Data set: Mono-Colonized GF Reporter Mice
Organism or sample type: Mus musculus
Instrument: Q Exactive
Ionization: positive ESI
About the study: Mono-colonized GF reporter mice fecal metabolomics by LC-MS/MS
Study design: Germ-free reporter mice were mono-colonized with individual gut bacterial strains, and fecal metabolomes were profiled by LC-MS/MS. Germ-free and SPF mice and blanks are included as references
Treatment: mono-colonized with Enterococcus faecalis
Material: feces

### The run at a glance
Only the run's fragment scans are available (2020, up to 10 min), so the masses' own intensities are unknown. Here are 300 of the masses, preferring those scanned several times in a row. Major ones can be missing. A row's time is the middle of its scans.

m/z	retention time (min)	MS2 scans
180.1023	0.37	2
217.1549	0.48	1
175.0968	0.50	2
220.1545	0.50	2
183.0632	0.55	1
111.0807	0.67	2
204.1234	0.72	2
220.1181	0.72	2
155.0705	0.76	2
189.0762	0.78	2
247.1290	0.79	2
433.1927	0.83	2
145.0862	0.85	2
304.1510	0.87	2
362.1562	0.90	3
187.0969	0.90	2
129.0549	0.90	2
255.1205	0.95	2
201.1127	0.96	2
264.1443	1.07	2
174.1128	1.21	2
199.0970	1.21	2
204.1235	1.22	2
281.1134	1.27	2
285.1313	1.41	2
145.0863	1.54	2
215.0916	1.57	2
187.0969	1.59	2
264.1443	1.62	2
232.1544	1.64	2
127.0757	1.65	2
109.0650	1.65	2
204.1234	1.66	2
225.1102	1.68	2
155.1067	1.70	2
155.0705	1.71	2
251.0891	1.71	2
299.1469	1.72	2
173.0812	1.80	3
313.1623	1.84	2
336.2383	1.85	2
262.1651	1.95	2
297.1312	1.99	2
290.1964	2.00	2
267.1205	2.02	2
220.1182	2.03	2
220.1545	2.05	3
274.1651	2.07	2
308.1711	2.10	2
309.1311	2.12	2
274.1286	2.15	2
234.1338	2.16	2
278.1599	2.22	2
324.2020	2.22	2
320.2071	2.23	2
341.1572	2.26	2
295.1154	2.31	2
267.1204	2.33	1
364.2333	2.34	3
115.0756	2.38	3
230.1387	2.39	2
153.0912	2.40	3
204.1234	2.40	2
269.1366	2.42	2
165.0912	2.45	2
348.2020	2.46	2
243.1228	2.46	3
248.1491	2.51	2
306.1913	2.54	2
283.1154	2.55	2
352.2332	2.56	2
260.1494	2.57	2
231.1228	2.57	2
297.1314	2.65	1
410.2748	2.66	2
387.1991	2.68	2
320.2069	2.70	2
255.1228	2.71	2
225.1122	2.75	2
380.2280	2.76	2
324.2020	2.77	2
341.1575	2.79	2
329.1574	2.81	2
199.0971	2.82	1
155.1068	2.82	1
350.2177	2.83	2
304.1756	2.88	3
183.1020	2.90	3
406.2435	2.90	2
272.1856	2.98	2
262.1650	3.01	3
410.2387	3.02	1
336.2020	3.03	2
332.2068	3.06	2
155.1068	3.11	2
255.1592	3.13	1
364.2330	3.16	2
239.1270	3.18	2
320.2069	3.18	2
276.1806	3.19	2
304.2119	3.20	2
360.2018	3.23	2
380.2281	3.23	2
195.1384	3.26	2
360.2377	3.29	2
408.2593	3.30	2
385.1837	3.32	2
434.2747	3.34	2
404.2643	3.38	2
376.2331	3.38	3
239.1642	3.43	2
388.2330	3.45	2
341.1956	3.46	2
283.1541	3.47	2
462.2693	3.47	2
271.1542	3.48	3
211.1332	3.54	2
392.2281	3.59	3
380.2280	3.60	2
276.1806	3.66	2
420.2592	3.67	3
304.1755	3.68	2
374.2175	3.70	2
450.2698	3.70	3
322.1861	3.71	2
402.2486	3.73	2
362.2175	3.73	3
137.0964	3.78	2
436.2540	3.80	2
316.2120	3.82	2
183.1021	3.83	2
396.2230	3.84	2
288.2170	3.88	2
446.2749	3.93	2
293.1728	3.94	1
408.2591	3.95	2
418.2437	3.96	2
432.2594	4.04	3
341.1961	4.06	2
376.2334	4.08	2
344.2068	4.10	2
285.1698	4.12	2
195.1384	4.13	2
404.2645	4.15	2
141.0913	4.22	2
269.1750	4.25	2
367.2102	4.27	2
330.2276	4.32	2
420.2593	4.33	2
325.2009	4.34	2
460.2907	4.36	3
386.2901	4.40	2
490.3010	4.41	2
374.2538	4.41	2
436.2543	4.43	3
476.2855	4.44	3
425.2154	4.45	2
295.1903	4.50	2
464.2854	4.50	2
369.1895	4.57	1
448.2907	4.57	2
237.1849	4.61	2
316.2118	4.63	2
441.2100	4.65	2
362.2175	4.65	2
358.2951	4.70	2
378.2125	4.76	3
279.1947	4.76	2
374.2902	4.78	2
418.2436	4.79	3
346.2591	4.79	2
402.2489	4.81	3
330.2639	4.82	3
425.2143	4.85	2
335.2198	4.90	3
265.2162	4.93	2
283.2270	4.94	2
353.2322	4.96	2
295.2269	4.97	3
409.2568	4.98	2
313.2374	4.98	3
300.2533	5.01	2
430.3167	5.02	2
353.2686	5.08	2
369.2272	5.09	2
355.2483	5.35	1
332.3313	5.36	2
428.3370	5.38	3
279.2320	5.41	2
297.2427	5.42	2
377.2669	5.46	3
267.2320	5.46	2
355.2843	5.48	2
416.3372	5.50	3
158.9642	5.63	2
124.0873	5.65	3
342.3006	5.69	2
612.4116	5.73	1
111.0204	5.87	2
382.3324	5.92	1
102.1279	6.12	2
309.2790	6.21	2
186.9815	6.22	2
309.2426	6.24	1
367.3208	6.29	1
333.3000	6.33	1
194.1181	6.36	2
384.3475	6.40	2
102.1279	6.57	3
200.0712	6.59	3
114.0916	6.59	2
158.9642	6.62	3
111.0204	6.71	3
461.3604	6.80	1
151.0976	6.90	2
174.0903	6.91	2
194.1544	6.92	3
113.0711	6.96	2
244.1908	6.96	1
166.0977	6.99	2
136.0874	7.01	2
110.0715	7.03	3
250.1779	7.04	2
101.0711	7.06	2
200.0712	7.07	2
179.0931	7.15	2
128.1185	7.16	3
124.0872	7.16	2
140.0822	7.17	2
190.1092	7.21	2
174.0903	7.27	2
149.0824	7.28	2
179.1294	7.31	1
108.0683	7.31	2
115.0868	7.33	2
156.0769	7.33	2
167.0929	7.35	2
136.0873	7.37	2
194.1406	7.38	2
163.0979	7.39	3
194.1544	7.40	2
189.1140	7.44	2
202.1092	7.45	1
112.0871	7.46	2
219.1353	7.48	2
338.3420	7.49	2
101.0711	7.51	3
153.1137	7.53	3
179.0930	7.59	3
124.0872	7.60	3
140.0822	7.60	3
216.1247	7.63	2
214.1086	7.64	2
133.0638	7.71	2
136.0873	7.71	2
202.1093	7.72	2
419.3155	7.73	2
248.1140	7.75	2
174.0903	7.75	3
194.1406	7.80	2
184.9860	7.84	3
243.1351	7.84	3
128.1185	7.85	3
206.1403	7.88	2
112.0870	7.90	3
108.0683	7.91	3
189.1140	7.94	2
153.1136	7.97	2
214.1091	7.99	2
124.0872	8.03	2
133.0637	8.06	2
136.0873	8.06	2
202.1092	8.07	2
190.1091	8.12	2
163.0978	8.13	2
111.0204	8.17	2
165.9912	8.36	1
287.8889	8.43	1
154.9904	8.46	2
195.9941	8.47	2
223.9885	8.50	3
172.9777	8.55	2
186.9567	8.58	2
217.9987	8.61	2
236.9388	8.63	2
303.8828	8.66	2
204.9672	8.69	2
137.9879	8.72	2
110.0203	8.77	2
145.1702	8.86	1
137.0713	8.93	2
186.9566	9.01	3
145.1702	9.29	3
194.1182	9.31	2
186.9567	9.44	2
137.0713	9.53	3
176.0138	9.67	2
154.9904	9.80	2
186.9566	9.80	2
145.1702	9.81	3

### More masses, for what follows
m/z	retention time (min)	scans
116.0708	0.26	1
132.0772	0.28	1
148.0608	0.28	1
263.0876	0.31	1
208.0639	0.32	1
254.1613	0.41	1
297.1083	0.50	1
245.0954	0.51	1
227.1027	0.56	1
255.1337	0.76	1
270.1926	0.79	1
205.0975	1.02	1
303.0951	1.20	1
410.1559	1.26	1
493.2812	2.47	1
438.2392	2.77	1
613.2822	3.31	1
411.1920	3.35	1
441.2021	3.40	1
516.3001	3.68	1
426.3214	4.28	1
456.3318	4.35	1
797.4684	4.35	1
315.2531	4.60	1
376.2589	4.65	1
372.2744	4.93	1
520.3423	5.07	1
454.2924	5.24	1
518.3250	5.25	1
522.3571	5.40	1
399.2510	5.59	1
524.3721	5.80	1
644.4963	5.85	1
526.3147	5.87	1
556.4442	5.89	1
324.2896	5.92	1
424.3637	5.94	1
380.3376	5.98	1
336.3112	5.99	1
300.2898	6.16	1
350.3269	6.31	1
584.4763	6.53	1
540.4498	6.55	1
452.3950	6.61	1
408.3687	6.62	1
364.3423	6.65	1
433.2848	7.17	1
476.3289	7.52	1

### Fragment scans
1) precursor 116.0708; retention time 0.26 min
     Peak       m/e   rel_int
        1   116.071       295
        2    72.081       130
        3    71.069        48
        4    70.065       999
[M+H]+ of C5H9NO2; a weak lead is Proline, O=C(O)C1CCCN1 or something close to it. Class: Carboxylic acids and derivatives.
Structure candidates for C5H9NO2 [M+H]+, most likely first:
Proline, O=C(O)C1CCCN1 (44%)
something else (56%)
Assigned peaks:
116.071 precursor
72.081 C4H10N+ (loss of CO2)
70.065 C4H8N+ (loss of CH2O2)

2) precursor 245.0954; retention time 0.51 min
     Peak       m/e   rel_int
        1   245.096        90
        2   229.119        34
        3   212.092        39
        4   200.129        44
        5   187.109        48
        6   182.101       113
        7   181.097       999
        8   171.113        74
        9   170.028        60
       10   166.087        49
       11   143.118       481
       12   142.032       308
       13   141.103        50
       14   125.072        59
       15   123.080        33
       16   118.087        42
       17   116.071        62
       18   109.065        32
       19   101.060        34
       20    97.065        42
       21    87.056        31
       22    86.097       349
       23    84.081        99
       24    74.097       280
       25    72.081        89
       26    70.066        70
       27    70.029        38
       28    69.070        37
[M+H]+ of C10H16N2O3S; a weak lead is Cyclo(L-Pro-OMet), C[S+]([O-])CCC1NC(=O)C2CCCN2C1=O or something close to it.
Assigned peaks:
245.096 precursor
187.109 C8H15N2O3+ (loss of C2H2S)
181.097 C9H13N2O2+ (loss of CH4OS)
171.113 C8H15N2O2+ (loss of C2H2OS)
170.028 C7H8NO2S+ (loss of C3H9NO)
166.087 C9H12NO2+ (loss of CH5NOS)
143.118 C7H15N2O+
142.032 C6H8NOS+
141.103 C7H13N2O+
125.072 C6H9N2O+
118.087 C5H12NO2+
116.071 C5H10NO2+
97.065 C6H9O+
86.097 C5H12N+
84.081 C5H10N+
74.097 C4H12N+
72.081 C4H10N+
70.066 C4H8N+

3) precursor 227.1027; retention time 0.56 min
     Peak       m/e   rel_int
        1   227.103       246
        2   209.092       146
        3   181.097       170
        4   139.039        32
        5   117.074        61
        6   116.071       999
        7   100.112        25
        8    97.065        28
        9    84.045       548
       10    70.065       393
Neutral formula C10H14N2O4 ([M+H]+); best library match PyroGlu-Pro, SMILES O=C1CCC(C(=O)N2CCCC2C(=O)O)N1. No standard was run, so an isomer is possible.
Assigned peaks:
227.103 precursor
209.092 C10H13N2O3+ (loss of H2O)
181.097 C9H13N2O2+ (loss of CH2O2)
139.039 C7H7O3+ (loss of C3H8N2O)
116.071 C5H10NO2+
84.045 C4H6NO+
70.065 C4H8N+ pyrrolinium (proline/pyrrolidine immonium)

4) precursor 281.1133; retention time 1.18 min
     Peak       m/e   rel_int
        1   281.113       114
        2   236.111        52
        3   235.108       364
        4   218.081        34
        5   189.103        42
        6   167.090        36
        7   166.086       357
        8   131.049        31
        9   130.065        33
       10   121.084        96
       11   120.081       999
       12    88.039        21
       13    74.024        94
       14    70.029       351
[M+H]+ of C13H16N2O5; best candidate, uncertain: beta-aspartyl-phenylalanine, NC(CC(=O)NC(Cc1ccccc1)C(=O)O)C(=O)O.
Structure candidates for C13H16N2O5 [M+H]+, most likely first:
beta-aspartyl-phenylalanine, NC(CC(=O)NC(Cc1ccccc1)C(=O)O)C(=O)O (62%)
Asp-Phe, NC(CC(=O)O)C(=O)NC(Cc1ccccc1)C(=O)O (5%)
something else (33%)
Assigned peaks:
281.113 precursor
235.108 C12H15N2O3+ (loss of CH2O2)
189.103 C11H13N2O+ (loss of C2H4O4)
166.086 C9H12NO2+
120.081 C8H10N+
74.024 C2H4NO2+
70.029 C3H4NO+

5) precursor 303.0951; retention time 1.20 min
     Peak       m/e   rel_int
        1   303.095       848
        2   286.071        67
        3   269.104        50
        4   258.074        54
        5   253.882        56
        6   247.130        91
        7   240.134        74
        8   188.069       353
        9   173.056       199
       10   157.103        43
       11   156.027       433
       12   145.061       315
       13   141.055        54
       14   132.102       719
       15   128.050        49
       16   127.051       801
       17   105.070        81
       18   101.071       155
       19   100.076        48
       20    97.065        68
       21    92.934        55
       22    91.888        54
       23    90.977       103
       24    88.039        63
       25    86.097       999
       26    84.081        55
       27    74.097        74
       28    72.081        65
Elutes with scan 4, and together they fit one molecule, C13H16N2O5, as [M+H]+ there and [M+Na]+ here. From this scan alone: [M+Na]+ of C13H16N2O5; a weak lead is Asp-Phe, NC(CC(=O)O)C(=O)NC(Cc1ccccc1)C(=O)O or something close to it. Class: Carboxylic acids and derivatives.
Assigned peaks:
303.095 precursor
258.074 C12H13NNaO4+ (loss of CH3NO)
188.069 C9H11NNaO2+
173.056 C6H9N2O4+
156.027 C4H7NNaO4+
145.061 C5H9N2O3+
141.055 C7H9O3+
128.050 C9H6N+
127.051 C5H7N2O2+
105.070 C8H9+
101.071 C4H9N2O+
100.076 C5H10NO+
97.065 C6H9O+
88.039 C3H6NO2+
86.097 C5H12N+
84.081 C5H10N+
74.097 C4H12N+
72.081 C4H10N+

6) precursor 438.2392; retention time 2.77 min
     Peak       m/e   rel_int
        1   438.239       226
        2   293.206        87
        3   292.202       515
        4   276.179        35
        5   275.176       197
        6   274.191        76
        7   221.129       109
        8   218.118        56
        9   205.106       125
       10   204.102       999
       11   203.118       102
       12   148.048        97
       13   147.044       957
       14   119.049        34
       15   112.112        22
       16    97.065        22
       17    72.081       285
C25H31N3O4, seen as [M+H]+. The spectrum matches Dicoumaroyl Spermidine, O=C(C=Cc1ccc(O)cc1)NCCCCNCCCNC(=O)C=Cc1ccc(O)cc1 (MSI level 2). Class: Benzenoids > Benzene and substituted derivatives.
Assigned peaks:
438.239 precursor
292.202 C16H26N3O2+
275.176 C16H23N2O2+
274.191 C16H24N3O+
221.129 C12H17N2O2+
204.102 C12H14NO2+
203.118 C12H15N2O+
147.044 C9H7O2+ coumaroyl acylium
119.049 C8H7O+
72.081 C4H10N+

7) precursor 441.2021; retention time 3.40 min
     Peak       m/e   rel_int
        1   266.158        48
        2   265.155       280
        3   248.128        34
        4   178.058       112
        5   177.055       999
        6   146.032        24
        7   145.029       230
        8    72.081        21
Neutral formula C24H28N2O6 ([M+H]+); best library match Diferuloyl putrescine, SMILES COc1cc(C=CC(=O)NCCCCNC(=O)C=Cc2ccc(O)c(OC)c2)ccc1O. (Benzenoids > Phenols).
Assigned peaks:
265.155 C14H21N2O3+
248.128 C14H18NO3+
177.055 C10H9O3+ feruloyl acylium
145.029 C9H5O2+

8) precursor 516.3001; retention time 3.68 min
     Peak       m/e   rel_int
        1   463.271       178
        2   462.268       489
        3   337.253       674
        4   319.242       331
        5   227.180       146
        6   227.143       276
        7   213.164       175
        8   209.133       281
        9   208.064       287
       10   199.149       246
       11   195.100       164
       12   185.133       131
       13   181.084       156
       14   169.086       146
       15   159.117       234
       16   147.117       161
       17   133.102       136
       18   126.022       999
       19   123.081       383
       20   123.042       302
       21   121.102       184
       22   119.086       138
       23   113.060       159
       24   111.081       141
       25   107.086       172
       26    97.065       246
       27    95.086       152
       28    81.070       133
C26H45NO7S, [M+H]+: Taurocholic acid or an isomer (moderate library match). CC(CCC(=O)NCCS(=O)(=O)O)C1CCC2C3C(O)CC4CC(O)CCC4(C)C3CC(O)C12C. Compound class: Lipids and lipid-like molecules / Steroids and steroid derivatives.
Assigned peaks:
462.268 C26H40NO4S+ (loss of 3 H2O)
337.253 C24H33O+
319.242 C24H31+
227.180 C17H23+
227.143 C16H19O+
213.164 C16H21+
209.133 C16H17+
208.064 C7H14NO4S+
199.149 C15H19+
185.133 C14H17+
159.117 C12H15+
147.117 C11H15+
133.102 C10H13+
126.022 C2H8NO3S+
119.086 C9H11+
107.086 C8H11+
95.086 C7H11+
81.070 C6H9+

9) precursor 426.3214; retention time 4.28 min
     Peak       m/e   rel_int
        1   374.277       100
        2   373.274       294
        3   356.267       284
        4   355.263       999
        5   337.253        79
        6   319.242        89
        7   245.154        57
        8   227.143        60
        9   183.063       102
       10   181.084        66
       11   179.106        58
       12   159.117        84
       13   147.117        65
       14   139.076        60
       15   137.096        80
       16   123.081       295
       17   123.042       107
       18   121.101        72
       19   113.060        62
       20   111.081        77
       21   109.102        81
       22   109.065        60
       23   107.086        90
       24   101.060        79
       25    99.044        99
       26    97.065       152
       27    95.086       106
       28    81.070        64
[M+NH4]+ of C24H40O5: cholic acid, CC(CCC(=O)O)C1CCC2C3C(O)CC4CC(O)CCC4(C)C3CC(O)C12C, or an isomer much like it. Class: Steroids and steroid derivatives.
Structure candidates for C24H40O5 [M+NH4]+, most likely first:
cholic acid, CC(CCC(=O)O)C1CCC2C3C(O)CC4CC(O)CCC4(C)C3CC(O)C12C (45%)
CC(CCC(=O)O)C1C(O)CC2C3C(O)CC4CCCCC4(C)C3CC(O)C21C (7%)
Muricholic acid, CC(CCC(=O)O)C1CCC2C3C(O)C(O)C4CC(O)CCC4(C)C3CCC12C (5%)
1,3,12-Trihydroxycholan-24-oic acid, CC(CCC(=O)O)C1CCC2C3CCC4CC(O)CC(O)C4(C)C3CC(O)C12C (5%)
avicholic acid, CC(CCC(=O)O)C1C(O)CC2C3C(O)CC4CC(O)CCC4(C)C3CCC21C (4%)
something else (34%)
Assigned peaks:
373.274 C24H37O3+ (loss of 2 H2O + NH3)
355.263 C24H35O2+
337.253 C24H33O+
227.143 C16H19O+
179.106 C11H15O2+
159.117 C12H15+
147.117 C11H15+
139.076 C8H11O2+
113.060 C6H9O2+
111.081 C7H11O+
109.102 C8H13+
109.065 C7H9O+
107.086 C8H11+
101.060 C5H9O2+
99.044 C5H7O2+
97.065 C6H9O+
95.086 C7H11+
81.070 C6H9+

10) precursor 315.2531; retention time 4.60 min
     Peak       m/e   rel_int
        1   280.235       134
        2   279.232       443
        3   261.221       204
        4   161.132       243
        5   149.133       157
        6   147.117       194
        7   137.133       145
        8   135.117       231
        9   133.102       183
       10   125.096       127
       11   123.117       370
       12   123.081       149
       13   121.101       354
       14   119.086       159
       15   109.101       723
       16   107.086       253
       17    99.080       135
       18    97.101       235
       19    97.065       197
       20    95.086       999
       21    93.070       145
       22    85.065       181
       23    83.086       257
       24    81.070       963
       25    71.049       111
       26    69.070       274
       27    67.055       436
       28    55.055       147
Tentatively the lipid FA 18:1;O2 (C18H34O4, [M+H]+).
Assigned peaks:
279.232 C18H31O2+ (loss of 2 H2O)
261.221 C18H29O+ (loss of 3 H2O)
161.132 C12H17+
149.133 C11H17+
147.117 C11H15+
137.133 C10H17+
135.117 C10H15+
133.102 C10H13+
125.096 C8H13O+
123.117 C9H15+
119.086 C9H11+
109.101 C8H13+
107.086 C8H11+
99.080 C6H11O+
97.101 C7H13+
97.065 C6H9O+
95.086 C7H11+
93.070 C7H9+
85.065 C5H9O+
83.086 C6H11+
81.070 C6H9+
71.049 C4H7O+
69.070 C5H9+
67.055 C5H7+
55.055 C4H7+

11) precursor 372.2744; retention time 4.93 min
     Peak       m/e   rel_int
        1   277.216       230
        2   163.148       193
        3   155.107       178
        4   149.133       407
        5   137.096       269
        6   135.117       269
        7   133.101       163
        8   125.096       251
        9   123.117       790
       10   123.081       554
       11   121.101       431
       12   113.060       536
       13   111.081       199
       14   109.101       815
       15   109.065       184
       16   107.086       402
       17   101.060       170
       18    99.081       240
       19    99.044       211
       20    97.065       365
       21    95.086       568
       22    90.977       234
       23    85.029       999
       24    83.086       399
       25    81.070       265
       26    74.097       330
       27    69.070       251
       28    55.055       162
Lipid: CAR 13:1;O (C20H37NO5, [M+H]+).
Assigned peaks:
277.216 C18H29O2+
163.148 C12H19+
155.107 C9H15O2+
149.133 C11H17+
135.117 C10H15+
133.101 C10H13+
125.096 C8H13O+
123.117 C9H15+
113.060 C6H9O2+
111.081 C7H11O+
109.101 C8H13+
109.065 C7H9O+
107.086 C8H11+
101.060 C5H9O2+
99.081 C6H11O+
99.044 C5H7O2+
97.065 C6H9O+
95.086 C7H11+
85.029 C4H5O2+
83.086 C6H11+
81.070 C6H9+
74.097 C4H12N+
69.070 C5H9+
55.055 C4H7+

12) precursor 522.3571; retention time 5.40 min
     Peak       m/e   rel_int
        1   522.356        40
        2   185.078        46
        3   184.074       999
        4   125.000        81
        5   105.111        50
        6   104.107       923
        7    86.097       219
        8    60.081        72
Fragments are those of a lysophosphatidylcholine. Mass fits LPC 18:1, C26H52NO7P, as [M+H]+. Double-bond position and branching are not determined.
Assigned peaks:
522.356 precursor
184.074 C5H15NO4P+
125.000 C2H6O4P+
104.107 C5H14NO+
86.097 C5H12N+
60.081 C3H10N+

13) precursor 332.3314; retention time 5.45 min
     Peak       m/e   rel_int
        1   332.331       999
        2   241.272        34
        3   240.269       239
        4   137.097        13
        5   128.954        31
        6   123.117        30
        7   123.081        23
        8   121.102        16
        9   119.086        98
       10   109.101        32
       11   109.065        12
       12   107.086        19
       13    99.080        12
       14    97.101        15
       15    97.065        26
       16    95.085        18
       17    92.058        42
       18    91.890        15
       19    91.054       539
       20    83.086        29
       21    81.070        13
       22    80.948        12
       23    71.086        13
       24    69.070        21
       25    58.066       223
[M]+ of C23H42N: Benzyl-dimethyl-tetradecylammonium, CCCCCCCCCCCCCC[N+](C)(C)Cc1ccccc1, or an isomer much like it.
Assigned peaks:
332.331 precursor
240.269 C16H34N+ (loss of C7H8)
123.117 C9H15+
119.086 C9H11+
109.101 C8H13+
91.054 C7H7+
83.086 C6H11+
58.066 C3H8N+

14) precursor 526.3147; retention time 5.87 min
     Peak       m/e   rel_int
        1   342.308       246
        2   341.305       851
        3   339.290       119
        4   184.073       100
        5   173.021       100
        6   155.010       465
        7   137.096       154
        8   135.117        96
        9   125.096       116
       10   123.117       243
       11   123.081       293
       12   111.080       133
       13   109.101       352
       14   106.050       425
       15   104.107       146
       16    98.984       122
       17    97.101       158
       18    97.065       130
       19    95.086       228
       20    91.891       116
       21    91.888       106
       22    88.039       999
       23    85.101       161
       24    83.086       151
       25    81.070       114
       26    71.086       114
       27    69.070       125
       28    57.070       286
Tentatively the lipid LPS 18:0 (C24H48NO9P, [M+H]+).
Assigned peaks:
341.305 C21H41O3+
339.290 C21H39O3+
184.073 C5H15NO4P+
173.021 C3H10O6P+
155.010 C3H8O5P+
135.117 C10H15+
125.096 C8H13O+
123.117 C9H15+
111.080 C7H11O+
109.101 C8H13+
106.050 C3H8NO3+
104.107 C5H14NO+
98.984 H4O4P+
97.101 C7H13+
97.065 C6H9O+
95.086 C7H11+
88.039 C3H6NO2+
85.101 C6H13+
83.086 C6H11+
81.070 C6H9+
71.086 C5H11+
69.070 C5H9+
57.070 C4H9+

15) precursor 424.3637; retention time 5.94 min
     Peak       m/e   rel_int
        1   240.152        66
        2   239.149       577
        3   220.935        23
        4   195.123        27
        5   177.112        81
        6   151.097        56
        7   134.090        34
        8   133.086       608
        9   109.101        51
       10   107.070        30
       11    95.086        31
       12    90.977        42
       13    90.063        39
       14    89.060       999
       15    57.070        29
Likely Laureth-5, CCCCCCCCCCCCOCCOCCOCCOCCOCCO or a close isomer (C22H46O6, [M+NH4]+).
Structure candidates for C22H46O6 [M+NH4]+, most likely first:
Laureth-5, CCCCCCCCCCCCOCCOCCOCCOCCOCCO (49%)
CCCCCCCCCCC(C)OCCOCCOCCOCCOCCO (17%)
CCCCCCCCCC(CC)OCCOCCOCCOCCOCCO (9%)
CCCCCCCC(CCCC)OCCOCCOCCOCCOCCO (4%)
something else (21%)
Assigned peaks:
239.149 C10H23O6+
151.097 C6H15O4+
109.101 C8H13+

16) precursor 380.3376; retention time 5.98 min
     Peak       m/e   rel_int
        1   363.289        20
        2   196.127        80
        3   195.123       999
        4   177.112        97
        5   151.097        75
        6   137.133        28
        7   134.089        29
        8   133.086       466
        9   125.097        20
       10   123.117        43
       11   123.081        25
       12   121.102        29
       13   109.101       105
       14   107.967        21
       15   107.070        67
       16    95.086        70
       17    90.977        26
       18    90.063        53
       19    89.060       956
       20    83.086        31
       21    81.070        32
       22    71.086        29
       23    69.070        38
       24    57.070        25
[M+NH4]+ of C20H42O5; a weak lead is 3,6,9,12-Tetraoxatetracosan-1-ol, CCCCCCCCCCCCOCCOCCOCCOCCO or something close to it. Class: Organooxygen compounds.
Assigned peaks:
195.123 C8H19O5+
151.097 C6H15O4+
123.117 C9H15+
109.101 C8H13+
107.070 C4H11O3+
95.086 C7H11+

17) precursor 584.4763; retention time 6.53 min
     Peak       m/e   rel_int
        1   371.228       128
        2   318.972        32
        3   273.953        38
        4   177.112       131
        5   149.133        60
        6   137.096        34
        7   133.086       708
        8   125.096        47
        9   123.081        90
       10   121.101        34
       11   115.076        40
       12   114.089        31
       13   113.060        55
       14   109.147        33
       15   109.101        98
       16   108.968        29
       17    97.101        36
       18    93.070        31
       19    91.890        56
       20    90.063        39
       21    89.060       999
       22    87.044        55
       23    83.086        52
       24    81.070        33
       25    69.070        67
[M+NH4]+ of C30H62O9; a weak lead is CCCCCCCCCCCCCCOCCOCCOCCOCCOCCOCCOCCOCCO or something close to it.
Assigned peaks:
371.228 C16H35O9+
177.112 C8H17O4+
149.133 C11H17+
133.086 C6H13O3+
125.096 C8H13O+
113.060 C6H9O2+
109.101 C8H13+
89.060 C4H9O2+
87.044 C4H7O2+
83.086 C6H11+
69.070 C5H9+

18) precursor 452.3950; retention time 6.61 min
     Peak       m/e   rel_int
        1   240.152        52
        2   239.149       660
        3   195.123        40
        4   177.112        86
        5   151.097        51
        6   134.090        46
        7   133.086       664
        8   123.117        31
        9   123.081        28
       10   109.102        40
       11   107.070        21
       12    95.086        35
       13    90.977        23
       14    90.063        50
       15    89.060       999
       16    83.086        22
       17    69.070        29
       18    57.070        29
Likely CCCCCCCCCCCCCCOCCOCCOCCOCCOCCO or a close isomer (C24H50O6, [M+NH4]+). Class: Organooxygen compounds.
Assigned peaks:
239.149 C10H23O6+
195.123 C8H19O5+
151.097 C6H15O4+

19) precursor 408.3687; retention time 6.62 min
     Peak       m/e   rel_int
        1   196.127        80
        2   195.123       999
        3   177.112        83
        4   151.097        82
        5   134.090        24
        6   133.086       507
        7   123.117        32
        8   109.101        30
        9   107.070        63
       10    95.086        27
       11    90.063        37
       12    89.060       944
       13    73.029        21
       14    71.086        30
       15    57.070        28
[M+NH4]+ of C22H46O5; a weak lead is 2-[2-[2-(2-tetradecoxyethoxy)ethoxy]ethoxy]ethanol, CCCCCCCCCCCCCCOCCOCCOCCOCCO or something close to it. Class: Organooxygen compounds.
Assigned peaks:
195.123 C8H19O5+
151.097 C6H15O4+
107.070 C4H11O3+

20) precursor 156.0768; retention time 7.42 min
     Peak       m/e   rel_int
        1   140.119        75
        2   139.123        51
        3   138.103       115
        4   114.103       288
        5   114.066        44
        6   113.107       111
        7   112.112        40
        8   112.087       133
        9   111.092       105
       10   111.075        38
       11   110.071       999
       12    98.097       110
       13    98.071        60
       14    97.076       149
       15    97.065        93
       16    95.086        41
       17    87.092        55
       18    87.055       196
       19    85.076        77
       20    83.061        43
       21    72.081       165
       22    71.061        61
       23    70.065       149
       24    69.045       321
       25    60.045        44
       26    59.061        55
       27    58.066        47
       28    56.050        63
[M+H]+ of C6H9N3O2; best candidate, uncertain: histidine, NC(Cc1c[nH]cn1)C(=O)O.
Structure candidates for C6H9N3O2 [M+H]+, most likely first:
histidine, NC(Cc1c[nH]cn1)C(=O)O (63%)
something else (37%)
Assigned peaks:
114.066 C4H8N3O+ (loss of C2H2O)
112.087 C5H10N3+ (loss of CO2)
110.071 C5H8N3+ (loss of CH2O2)
98.071 C4H8N3+ (loss of C2H2O2)
97.076 C5H9N2+ (loss of CHNO2)
87.055 C3H7N2O+ (loss of C3H3NO)
85.076 C4H9N2+ (loss of C2HNO2)
83.061 C4H7N2+ (loss of C2H3NO2)
72.081 C4H10N+ (loss of C2N2O2)
71.061 C3H7N2+ (loss of C3H3NO2)
70.065 C4H8N+ (loss of C2H2N2O2)
69.045 C3H5N2+ (loss of C3H5NO2)
60.045 C2H6NO+ (loss of C4H4N2O)
59.061 C2H7N2+ (loss of C4H3NO2)
58.066 C3H8N+ (loss of C3H2N2O2)
56.050 C3H6N+

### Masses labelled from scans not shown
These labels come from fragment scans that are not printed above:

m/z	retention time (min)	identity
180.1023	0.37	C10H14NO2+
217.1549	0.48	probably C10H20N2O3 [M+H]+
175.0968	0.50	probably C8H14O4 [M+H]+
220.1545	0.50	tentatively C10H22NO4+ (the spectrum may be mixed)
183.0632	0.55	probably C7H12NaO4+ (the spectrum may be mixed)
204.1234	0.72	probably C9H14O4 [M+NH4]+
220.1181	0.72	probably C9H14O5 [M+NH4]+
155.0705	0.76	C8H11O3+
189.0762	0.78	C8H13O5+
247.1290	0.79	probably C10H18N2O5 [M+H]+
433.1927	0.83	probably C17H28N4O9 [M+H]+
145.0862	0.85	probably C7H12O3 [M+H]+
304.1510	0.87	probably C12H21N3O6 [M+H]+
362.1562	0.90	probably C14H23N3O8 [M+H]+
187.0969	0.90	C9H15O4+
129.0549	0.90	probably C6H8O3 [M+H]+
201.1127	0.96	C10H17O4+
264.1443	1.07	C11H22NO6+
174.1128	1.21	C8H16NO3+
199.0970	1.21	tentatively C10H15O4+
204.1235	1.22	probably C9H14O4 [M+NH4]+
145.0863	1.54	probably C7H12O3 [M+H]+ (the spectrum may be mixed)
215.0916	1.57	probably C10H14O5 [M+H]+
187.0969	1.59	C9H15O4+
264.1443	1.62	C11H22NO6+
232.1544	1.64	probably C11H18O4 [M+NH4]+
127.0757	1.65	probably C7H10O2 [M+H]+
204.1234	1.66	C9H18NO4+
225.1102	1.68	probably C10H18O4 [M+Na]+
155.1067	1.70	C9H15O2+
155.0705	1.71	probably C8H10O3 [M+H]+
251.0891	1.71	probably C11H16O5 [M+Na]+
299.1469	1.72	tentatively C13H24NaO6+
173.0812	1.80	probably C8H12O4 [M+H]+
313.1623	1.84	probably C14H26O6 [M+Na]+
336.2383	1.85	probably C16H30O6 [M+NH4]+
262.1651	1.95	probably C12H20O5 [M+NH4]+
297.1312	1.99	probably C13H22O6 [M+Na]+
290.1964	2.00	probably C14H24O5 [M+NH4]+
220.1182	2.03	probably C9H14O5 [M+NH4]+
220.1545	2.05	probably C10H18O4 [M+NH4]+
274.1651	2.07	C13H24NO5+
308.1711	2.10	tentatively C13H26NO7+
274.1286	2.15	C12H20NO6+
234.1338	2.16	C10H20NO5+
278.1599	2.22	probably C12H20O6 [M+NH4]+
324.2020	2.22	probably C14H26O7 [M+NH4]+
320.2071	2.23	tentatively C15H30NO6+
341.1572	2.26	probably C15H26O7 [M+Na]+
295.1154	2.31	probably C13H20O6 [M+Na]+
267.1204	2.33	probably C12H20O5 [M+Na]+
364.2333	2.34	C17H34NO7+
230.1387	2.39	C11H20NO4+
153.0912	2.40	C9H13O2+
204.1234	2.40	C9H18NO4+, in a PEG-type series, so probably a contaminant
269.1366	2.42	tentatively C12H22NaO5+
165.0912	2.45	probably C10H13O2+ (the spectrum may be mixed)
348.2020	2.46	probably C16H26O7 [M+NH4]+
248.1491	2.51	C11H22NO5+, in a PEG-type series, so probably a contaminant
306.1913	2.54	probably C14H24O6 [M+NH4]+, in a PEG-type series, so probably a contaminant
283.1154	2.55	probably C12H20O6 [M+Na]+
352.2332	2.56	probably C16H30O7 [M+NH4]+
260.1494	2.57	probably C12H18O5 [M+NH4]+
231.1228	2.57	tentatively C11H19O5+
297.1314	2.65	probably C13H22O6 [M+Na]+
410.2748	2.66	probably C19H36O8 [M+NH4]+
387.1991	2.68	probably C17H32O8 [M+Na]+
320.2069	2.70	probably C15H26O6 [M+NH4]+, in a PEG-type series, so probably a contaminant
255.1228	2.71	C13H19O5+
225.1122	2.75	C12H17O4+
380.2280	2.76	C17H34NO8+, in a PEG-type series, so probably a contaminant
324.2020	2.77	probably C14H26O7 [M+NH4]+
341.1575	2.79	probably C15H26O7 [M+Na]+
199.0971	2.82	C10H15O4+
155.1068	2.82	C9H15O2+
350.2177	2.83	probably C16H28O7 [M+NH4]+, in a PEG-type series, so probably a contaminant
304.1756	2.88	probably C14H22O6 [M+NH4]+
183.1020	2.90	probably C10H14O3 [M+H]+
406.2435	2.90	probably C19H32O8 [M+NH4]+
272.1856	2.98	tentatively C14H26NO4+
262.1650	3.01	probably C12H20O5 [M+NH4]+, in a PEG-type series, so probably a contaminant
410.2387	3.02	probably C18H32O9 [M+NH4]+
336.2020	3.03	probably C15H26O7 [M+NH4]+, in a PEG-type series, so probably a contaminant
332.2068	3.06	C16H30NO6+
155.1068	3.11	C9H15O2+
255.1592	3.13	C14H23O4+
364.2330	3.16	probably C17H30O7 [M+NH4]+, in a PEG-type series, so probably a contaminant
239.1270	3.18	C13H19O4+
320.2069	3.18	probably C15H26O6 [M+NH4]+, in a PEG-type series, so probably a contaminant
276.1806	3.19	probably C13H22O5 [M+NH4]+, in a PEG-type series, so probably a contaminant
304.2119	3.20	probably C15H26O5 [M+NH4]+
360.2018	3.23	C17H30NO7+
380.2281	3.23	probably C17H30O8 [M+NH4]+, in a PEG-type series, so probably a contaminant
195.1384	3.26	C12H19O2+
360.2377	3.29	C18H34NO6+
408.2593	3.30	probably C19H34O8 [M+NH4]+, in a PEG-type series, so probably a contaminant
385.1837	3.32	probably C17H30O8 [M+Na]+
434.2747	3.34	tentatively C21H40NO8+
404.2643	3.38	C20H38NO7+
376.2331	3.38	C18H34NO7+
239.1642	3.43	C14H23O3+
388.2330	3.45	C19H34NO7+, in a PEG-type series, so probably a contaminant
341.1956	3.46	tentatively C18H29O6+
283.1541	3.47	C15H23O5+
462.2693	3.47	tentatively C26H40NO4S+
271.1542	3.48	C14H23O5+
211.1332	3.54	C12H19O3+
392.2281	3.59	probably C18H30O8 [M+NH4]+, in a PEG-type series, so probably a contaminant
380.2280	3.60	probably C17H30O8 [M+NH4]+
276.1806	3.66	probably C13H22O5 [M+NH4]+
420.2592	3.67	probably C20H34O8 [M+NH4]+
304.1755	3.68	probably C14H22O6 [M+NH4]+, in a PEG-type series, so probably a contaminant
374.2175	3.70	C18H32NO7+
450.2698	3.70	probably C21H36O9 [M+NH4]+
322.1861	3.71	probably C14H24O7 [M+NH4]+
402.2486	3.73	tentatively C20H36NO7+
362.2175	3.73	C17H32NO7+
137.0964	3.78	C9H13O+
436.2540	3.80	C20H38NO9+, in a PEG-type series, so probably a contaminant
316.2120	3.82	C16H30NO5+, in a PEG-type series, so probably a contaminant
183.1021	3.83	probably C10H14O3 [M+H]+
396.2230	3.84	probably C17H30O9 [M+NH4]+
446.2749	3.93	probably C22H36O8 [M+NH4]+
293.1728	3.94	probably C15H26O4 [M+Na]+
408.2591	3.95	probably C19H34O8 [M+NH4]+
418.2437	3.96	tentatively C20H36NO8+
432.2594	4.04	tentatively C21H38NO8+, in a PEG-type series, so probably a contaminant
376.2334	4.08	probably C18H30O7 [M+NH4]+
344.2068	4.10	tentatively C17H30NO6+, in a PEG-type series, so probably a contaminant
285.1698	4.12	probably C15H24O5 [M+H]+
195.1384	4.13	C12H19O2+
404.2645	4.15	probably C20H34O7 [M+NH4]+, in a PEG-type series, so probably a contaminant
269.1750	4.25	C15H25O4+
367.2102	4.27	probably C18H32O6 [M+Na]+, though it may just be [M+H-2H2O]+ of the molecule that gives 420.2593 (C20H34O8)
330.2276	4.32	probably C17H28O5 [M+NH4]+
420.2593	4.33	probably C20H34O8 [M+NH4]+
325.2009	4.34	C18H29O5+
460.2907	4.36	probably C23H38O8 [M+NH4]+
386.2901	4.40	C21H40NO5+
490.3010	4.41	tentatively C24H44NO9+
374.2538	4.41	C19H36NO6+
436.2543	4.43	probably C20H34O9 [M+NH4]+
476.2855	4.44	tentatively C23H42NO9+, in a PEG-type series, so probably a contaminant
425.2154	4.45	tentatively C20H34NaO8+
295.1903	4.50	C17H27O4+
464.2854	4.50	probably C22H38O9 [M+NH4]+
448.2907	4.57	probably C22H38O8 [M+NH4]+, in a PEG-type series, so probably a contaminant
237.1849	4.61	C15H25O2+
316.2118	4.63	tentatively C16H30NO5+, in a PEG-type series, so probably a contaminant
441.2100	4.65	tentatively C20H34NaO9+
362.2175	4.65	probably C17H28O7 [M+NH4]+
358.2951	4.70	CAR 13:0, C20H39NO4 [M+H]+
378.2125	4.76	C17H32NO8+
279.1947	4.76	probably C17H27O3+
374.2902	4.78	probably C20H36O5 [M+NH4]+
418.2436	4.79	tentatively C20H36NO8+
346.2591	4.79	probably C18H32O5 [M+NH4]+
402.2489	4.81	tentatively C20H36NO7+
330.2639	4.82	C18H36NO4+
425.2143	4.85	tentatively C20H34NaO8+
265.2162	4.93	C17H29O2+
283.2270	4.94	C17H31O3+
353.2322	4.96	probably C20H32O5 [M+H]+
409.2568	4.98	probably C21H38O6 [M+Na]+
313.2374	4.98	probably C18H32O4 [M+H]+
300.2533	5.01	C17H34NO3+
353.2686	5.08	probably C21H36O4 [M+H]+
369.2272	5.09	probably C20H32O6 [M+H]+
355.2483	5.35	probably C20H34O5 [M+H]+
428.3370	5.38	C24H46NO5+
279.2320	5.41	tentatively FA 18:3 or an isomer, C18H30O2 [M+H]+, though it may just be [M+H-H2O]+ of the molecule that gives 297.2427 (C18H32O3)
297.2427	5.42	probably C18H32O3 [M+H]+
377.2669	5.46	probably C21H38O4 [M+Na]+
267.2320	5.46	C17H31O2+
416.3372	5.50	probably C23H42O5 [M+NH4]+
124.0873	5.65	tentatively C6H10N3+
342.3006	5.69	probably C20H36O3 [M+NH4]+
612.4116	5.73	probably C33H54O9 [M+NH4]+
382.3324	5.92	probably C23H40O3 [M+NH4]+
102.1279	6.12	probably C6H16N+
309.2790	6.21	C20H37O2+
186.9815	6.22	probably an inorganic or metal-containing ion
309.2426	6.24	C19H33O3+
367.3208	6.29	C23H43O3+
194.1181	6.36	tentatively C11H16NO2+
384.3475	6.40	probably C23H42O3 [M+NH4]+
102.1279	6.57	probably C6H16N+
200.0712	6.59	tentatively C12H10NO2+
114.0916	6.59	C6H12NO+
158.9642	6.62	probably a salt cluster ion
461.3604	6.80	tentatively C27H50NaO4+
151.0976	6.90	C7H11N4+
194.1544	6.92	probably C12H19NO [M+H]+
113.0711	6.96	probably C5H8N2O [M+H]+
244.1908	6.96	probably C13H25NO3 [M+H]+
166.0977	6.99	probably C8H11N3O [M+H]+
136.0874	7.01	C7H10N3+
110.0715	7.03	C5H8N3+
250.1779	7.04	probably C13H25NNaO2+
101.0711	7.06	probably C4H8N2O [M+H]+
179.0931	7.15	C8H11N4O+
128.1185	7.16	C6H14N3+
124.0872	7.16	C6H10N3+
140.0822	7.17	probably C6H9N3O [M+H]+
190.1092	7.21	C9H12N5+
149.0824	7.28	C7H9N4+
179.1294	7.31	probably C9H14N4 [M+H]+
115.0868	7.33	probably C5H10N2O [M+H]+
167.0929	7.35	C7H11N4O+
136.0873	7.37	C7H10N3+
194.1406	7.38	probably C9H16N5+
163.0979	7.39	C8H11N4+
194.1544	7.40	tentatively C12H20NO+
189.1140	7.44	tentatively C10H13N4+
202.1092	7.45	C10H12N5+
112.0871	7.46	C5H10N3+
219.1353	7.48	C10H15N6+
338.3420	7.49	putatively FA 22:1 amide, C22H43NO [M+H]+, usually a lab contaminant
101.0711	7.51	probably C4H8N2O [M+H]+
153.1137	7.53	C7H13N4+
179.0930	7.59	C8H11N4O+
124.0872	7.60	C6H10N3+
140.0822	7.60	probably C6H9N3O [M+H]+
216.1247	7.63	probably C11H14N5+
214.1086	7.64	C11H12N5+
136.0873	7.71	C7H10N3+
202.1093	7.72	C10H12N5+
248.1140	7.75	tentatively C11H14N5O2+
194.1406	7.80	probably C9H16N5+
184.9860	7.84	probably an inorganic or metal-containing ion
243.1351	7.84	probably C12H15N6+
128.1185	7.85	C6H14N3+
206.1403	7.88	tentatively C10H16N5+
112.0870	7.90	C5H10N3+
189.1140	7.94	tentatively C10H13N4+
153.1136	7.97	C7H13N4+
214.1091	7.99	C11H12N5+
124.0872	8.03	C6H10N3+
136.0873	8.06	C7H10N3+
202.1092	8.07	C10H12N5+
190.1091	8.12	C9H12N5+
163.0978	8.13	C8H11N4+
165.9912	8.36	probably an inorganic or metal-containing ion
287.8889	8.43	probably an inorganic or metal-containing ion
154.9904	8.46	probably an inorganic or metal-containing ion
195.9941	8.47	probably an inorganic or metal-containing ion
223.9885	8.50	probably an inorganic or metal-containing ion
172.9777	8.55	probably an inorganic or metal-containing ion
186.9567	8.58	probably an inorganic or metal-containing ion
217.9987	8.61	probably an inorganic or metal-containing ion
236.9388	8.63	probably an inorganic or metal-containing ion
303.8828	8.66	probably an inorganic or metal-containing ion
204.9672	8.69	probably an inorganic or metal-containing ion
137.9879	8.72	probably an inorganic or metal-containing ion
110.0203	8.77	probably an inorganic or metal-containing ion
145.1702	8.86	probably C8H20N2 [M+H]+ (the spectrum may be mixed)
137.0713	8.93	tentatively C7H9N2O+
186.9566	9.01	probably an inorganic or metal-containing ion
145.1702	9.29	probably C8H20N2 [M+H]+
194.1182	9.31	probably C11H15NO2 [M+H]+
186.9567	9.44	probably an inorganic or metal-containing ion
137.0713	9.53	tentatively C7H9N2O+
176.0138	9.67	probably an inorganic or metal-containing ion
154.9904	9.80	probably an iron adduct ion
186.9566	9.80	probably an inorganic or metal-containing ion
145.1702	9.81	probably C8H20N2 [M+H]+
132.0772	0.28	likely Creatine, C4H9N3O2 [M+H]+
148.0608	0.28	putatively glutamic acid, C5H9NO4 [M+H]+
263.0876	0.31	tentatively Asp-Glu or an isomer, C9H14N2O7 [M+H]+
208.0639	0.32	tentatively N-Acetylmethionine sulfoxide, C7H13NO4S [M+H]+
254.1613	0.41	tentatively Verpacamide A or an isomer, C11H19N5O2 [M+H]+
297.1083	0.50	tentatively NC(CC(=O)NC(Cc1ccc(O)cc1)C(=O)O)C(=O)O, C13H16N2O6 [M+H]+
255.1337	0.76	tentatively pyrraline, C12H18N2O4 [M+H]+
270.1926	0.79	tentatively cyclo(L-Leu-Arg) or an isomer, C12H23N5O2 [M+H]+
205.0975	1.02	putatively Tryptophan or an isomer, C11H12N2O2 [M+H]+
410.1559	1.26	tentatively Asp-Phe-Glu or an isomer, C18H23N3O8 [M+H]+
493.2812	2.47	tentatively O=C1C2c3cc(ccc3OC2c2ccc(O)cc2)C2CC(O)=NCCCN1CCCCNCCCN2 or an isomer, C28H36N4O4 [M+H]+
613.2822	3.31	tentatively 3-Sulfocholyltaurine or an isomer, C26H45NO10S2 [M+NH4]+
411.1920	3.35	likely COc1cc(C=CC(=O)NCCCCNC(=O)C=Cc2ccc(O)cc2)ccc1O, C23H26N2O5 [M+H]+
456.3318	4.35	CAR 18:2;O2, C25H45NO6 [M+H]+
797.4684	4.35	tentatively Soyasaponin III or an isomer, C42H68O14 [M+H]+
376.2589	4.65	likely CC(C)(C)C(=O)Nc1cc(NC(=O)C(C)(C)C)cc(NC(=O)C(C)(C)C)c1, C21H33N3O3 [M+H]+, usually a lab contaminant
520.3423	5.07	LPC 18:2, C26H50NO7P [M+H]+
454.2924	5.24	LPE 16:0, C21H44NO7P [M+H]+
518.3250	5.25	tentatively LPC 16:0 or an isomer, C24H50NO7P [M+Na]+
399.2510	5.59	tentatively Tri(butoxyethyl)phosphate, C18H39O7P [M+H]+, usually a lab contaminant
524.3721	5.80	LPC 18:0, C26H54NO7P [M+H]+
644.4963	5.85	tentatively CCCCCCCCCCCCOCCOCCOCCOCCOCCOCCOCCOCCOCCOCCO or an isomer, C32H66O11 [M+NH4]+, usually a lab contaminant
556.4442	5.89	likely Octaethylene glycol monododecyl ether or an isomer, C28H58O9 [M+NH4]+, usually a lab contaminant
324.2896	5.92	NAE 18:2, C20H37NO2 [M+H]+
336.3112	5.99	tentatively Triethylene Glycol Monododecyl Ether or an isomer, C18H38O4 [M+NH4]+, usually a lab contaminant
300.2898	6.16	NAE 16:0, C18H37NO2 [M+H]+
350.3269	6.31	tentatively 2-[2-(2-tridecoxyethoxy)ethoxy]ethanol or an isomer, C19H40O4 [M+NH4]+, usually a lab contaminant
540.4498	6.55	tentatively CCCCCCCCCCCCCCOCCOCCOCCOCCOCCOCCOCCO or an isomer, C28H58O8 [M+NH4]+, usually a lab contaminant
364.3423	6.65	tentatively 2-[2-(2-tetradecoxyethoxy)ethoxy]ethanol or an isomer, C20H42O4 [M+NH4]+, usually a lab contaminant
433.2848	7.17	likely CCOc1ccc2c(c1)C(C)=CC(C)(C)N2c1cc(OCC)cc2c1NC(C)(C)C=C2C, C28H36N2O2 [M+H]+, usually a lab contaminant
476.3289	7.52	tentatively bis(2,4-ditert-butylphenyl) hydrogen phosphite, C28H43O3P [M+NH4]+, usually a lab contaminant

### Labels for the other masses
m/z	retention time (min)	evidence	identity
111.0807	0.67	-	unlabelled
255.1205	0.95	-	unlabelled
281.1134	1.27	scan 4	tentatively beta-aspartyl-phenylalanine, C13H16N2O5 [M+H]+
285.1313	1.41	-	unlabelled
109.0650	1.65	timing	probably [M+H-H2O]+ of the molecule that gives 127.0757 (C7H10O2)
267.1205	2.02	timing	probably [M+Na]+ of the molecule that gives 262.1651 (C12H20O5)
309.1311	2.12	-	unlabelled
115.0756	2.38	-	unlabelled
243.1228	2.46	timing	probably [M+H-H2O]+ of the molecule that gives 283.1154 (C12H20O6)
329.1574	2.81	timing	probably [M+Na]+ of the molecule that gives 324.2020 (C14H26O7)
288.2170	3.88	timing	probably [M+NH4]+ of the molecule that gives 293.1728 (C15H26O4)
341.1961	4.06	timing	probably [M+H-H2O]+ of the molecule that gives 376.2334 (C18H30O7)
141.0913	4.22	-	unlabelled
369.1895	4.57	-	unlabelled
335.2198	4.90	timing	probably [M+Na]+ of the molecule that gives 313.2374 (C18H32O4)
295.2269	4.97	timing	probably [M+H-H2O]+ of the molecule that gives 313.2374 (C18H32O4)
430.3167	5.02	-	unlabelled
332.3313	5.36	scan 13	Benzyl-dimethyl-tetradecylammonium or an isomer, C23H42N [M]+, usually a lab contaminant
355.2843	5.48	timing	probably [M+H]+ of the molecule that gives 377.2669 (C21H38O4)
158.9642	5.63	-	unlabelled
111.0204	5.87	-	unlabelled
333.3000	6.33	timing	probably [M+H]+ of the molecule that gives 350.3269 (tentatively 2-[2-(2-tridecoxyethoxy)ethoxy]ethanol or an isomer), usually a lab contaminant
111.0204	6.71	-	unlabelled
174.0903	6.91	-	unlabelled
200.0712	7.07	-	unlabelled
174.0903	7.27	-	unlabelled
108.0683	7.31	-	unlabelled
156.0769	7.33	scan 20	tentatively histidine, C6H9N3O2 [M+H]+
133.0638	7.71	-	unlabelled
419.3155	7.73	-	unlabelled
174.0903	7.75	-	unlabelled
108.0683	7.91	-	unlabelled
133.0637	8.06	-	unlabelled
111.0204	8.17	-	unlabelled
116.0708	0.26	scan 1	tentatively Proline or an isomer, C5H9NO2 [M+H]+
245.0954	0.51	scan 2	tentatively Cyclo(L-Pro-OMet) or an isomer, C10H16N2O3S [M+H]+
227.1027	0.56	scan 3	putatively PyroGlu-Pro, C10H14N2O4 [M+H]+
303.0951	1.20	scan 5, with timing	tentatively Asp-Phe or an isomer, C13H16N2O5 [M+Na]+, though it may just be [M+Na]+ of the molecule that gives 281.1134 (tentatively beta-aspartyl-phenylalanine)
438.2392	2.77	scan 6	putatively Dicoumaroyl Spermidine, C25H31N3O4 [M+H]+
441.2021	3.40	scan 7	putatively Diferuloyl putrescine, C24H28N2O6 [M+H]+
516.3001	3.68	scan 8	tentatively Taurocholic acid or an isomer, C26H45NO7S [M+H]+
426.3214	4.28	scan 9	cholic acid or an isomer, C24H40O5 [M+NH4]+
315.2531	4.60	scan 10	tentatively FA 18:1;O2, C18H34O4 [M+H]+
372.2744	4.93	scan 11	CAR 13:1;O, C20H37NO5 [M+H]+
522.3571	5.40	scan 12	LPC 18:1, C26H52NO7P [M+H]+
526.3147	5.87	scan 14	tentatively LPS 18:0, C24H48NO9P [M+H]+
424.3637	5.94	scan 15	likely Laureth-5 or an isomer, C22H46O6 [M+NH4]+, usually a lab contaminant
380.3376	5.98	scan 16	tentatively 3,6,9,12-Tetraoxatetracosan-1-ol or an isomer, C20H42O5 [M+NH4]+, usually a lab contaminant
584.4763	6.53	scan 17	tentatively CCCCCCCCCCCCCCOCCOCCOCCOCCOCCOCCOCCOCCO or an isomer, C30H62O9 [M+NH4]+, usually a lab contaminant
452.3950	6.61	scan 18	likely CCCCCCCCCCCCCCOCCOCCOCCOCCOCCO or an isomer, C24H50O6 [M+NH4]+, usually a lab contaminant
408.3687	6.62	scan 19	tentatively 2-[2-[2-(2-tetradecoxyethoxy)ethoxy]ethoxy]ethanol or an isomer, C22H46O5 [M+NH4]+, usually a lab contaminant

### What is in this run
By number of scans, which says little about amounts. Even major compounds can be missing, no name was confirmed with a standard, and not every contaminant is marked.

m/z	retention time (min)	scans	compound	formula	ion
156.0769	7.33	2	tentatively histidine	C6H9N3O2	[M+H]+
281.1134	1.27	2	tentatively beta-aspartyl-phenylalanine	C13H16N2O5	[M+H]+
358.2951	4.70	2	CAR 13:0	C20H39NO4	[M+H]+
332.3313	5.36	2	Benzyl-dimethyl-tetradecylammonium or an isomer, usually a lab contaminant	C23H42N	[M]+
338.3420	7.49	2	putatively FA 22:1 amide, usually a lab contaminant	C22H43NO	[M+H]+
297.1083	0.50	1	tentatively NC(CC(=O)NC(Cc1ccc(O)cc1)C(=O)O)C(=O)O	C13H16N2O6	[M+H]+
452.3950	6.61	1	likely CCCCCCCCCCCCCCOCCOCCOCCOCCOCCO or an isomer, usually a lab contaminant	C24H50O6	[M+NH4]+
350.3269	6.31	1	tentatively 2-[2-(2-tridecoxyethoxy)ethoxy]ethanol or an isomer, usually a lab contaminant	C19H40O4	[M+NH4]+
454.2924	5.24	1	LPE 16:0	C21H44NO7P	[M+H]+
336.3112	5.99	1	tentatively Triethylene Glycol Monododecyl Ether or an isomer, usually a lab contaminant	C18H38O4	[M+NH4]+
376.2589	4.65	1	likely CC(C)(C)C(=O)Nc1cc(NC(=O)C(C)(C)C)cc(NC(=O)C(C)(C)C)c1, usually a lab contaminant	C21H33N3O3	[M+H]+
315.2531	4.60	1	tentatively FA 18:1;O2	C18H34O4	[M+H]+
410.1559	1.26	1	tentatively Asp-Phe-Glu or an isomer	C18H23N3O8	[M+H]+
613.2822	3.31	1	tentatively 3-Sulfocholyltaurine or an isomer	C26H45NO10S2	[M+NH4]+
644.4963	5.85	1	tentatively CCCCCCCCCCCCOCCOCCOCCOCCOCCOCCOCCOCCOCCOCCO or an isomer, usually a lab contaminant	C32H66O11	[M+NH4]+
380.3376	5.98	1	tentatively 3,6,9,12-Tetraoxatetracosan-1-ol or an isomer, usually a lab contaminant	C20H42O5	[M+NH4]+
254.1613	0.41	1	tentatively Verpacamide A or an isomer	C11H19N5O2	[M+H]+
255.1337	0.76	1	tentatively pyrraline	C12H18N2O4	[M+H]+
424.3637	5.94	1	likely Laureth-5 or an isomer, usually a lab contaminant	C22H46O6	[M+NH4]+
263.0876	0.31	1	tentatively Asp-Glu or an isomer	C9H14N2O7	[M+H]+
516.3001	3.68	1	tentatively Taurocholic acid or an isomer	C26H45NO7S	[M+H]+
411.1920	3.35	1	likely COc1cc(C=CC(=O)NCCCCNC(=O)C=Cc2ccc(O)cc2)ccc1O	C23H26N2O5	[M+H]+
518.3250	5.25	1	tentatively LPC 16:0 or an isomer	C24H50NO7P	[M+Na]+
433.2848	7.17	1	likely CCOc1ccc2c(c1)C(C)=CC(C)(C)N2c1cc(OCC)cc2c1NC(C)(C)C=C2C, usually a lab contaminant	C28H36N2O2	[M+H]+
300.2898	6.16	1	NAE 16:0	C18H37NO2	[M+H]+
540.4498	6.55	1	tentatively CCCCCCCCCCCCCCOCCOCCOCCOCCOCCOCCOCCO or an isomer, usually a lab contaminant	C28H58O8	[M+NH4]+
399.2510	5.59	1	tentatively Tri(butoxyethyl)phosphate, usually a lab contaminant	C18H39O7P	[M+H]+
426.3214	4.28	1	cholic acid or an isomer	C24H40O5	[M+NH4]+
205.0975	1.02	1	putatively Tryptophan or an isomer	C11H12N2O2	[M+H]+
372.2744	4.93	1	CAR 13:1;O	C20H37NO5	[M+H]+
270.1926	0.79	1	tentatively cyclo(L-Leu-Arg) or an isomer	C12H23N5O2	[M+H]+
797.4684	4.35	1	tentatively Soyasaponin III or an isomer	C42H68O14	[M+H]+
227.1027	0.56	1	putatively PyroGlu-Pro	C10H14N2O4	[M+H]+
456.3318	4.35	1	CAR 18:2;O2	C25H45NO6	[M+H]+
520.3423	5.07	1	LPC 18:2	C26H50NO7P	[M+H]+
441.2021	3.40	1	putatively Diferuloyl putrescine	C24H28N2O6	[M+H]+
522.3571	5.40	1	LPC 18:1	C26H52NO7P	[M+H]+
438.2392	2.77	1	putatively Dicoumaroyl Spermidine	C25H31N3O4	[M+H]+
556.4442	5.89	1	likely Octaethylene glycol monododecyl ether or an isomer, usually a lab contaminant	C28H58O9	[M+NH4]+
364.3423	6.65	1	tentatively 2-[2-(2-tetradecoxyethoxy)ethoxy]ethanol or an isomer, usually a lab contaminant	C20H42O4	[M+NH4]+
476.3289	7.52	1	tentatively bis(2,4-ditert-butylphenyl) hydrogen phosphite, usually a lab contaminant	C28H43O3P	[M+NH4]+
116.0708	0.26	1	tentatively Proline or an isomer	C5H9NO2	[M+H]+
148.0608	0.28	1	putatively glutamic acid	C5H9NO4	[M+H]+
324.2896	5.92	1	NAE 18:2	C20H37NO2	[M+H]+
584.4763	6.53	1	tentatively CCCCCCCCCCCCCCOCCOCCOCCOCCOCCOCCOCCOCCO or an isomer, usually a lab contaminant	C30H62O9	[M+NH4]+
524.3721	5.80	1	LPC 18:0	C26H54NO7P	[M+H]+
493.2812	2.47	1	tentatively O=C1C2c3cc(ccc3OC2c2ccc(O)cc2)C2CC(O)=NCCCN1CCCCNCCCN2 or an isomer	C28H36N4O4	[M+H]+
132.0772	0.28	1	likely Creatine	C4H9N3O2	[M+H]+
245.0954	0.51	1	tentatively Cyclo(L-Pro-OMet) or an isomer	C10H16N2O3S	[M+H]+
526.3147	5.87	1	tentatively LPS 18:0	C24H48NO9P	[M+H]+
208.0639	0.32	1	tentatively N-Acetylmethionine sulfoxide	C7H13NO4S	[M+H]+
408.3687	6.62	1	tentatively 2-[2-[2-(2-tetradecoxyethoxy)ethoxy]ethoxy]ethanol or an isomer, usually a lab contaminant	C22H46O5	[M+NH4]+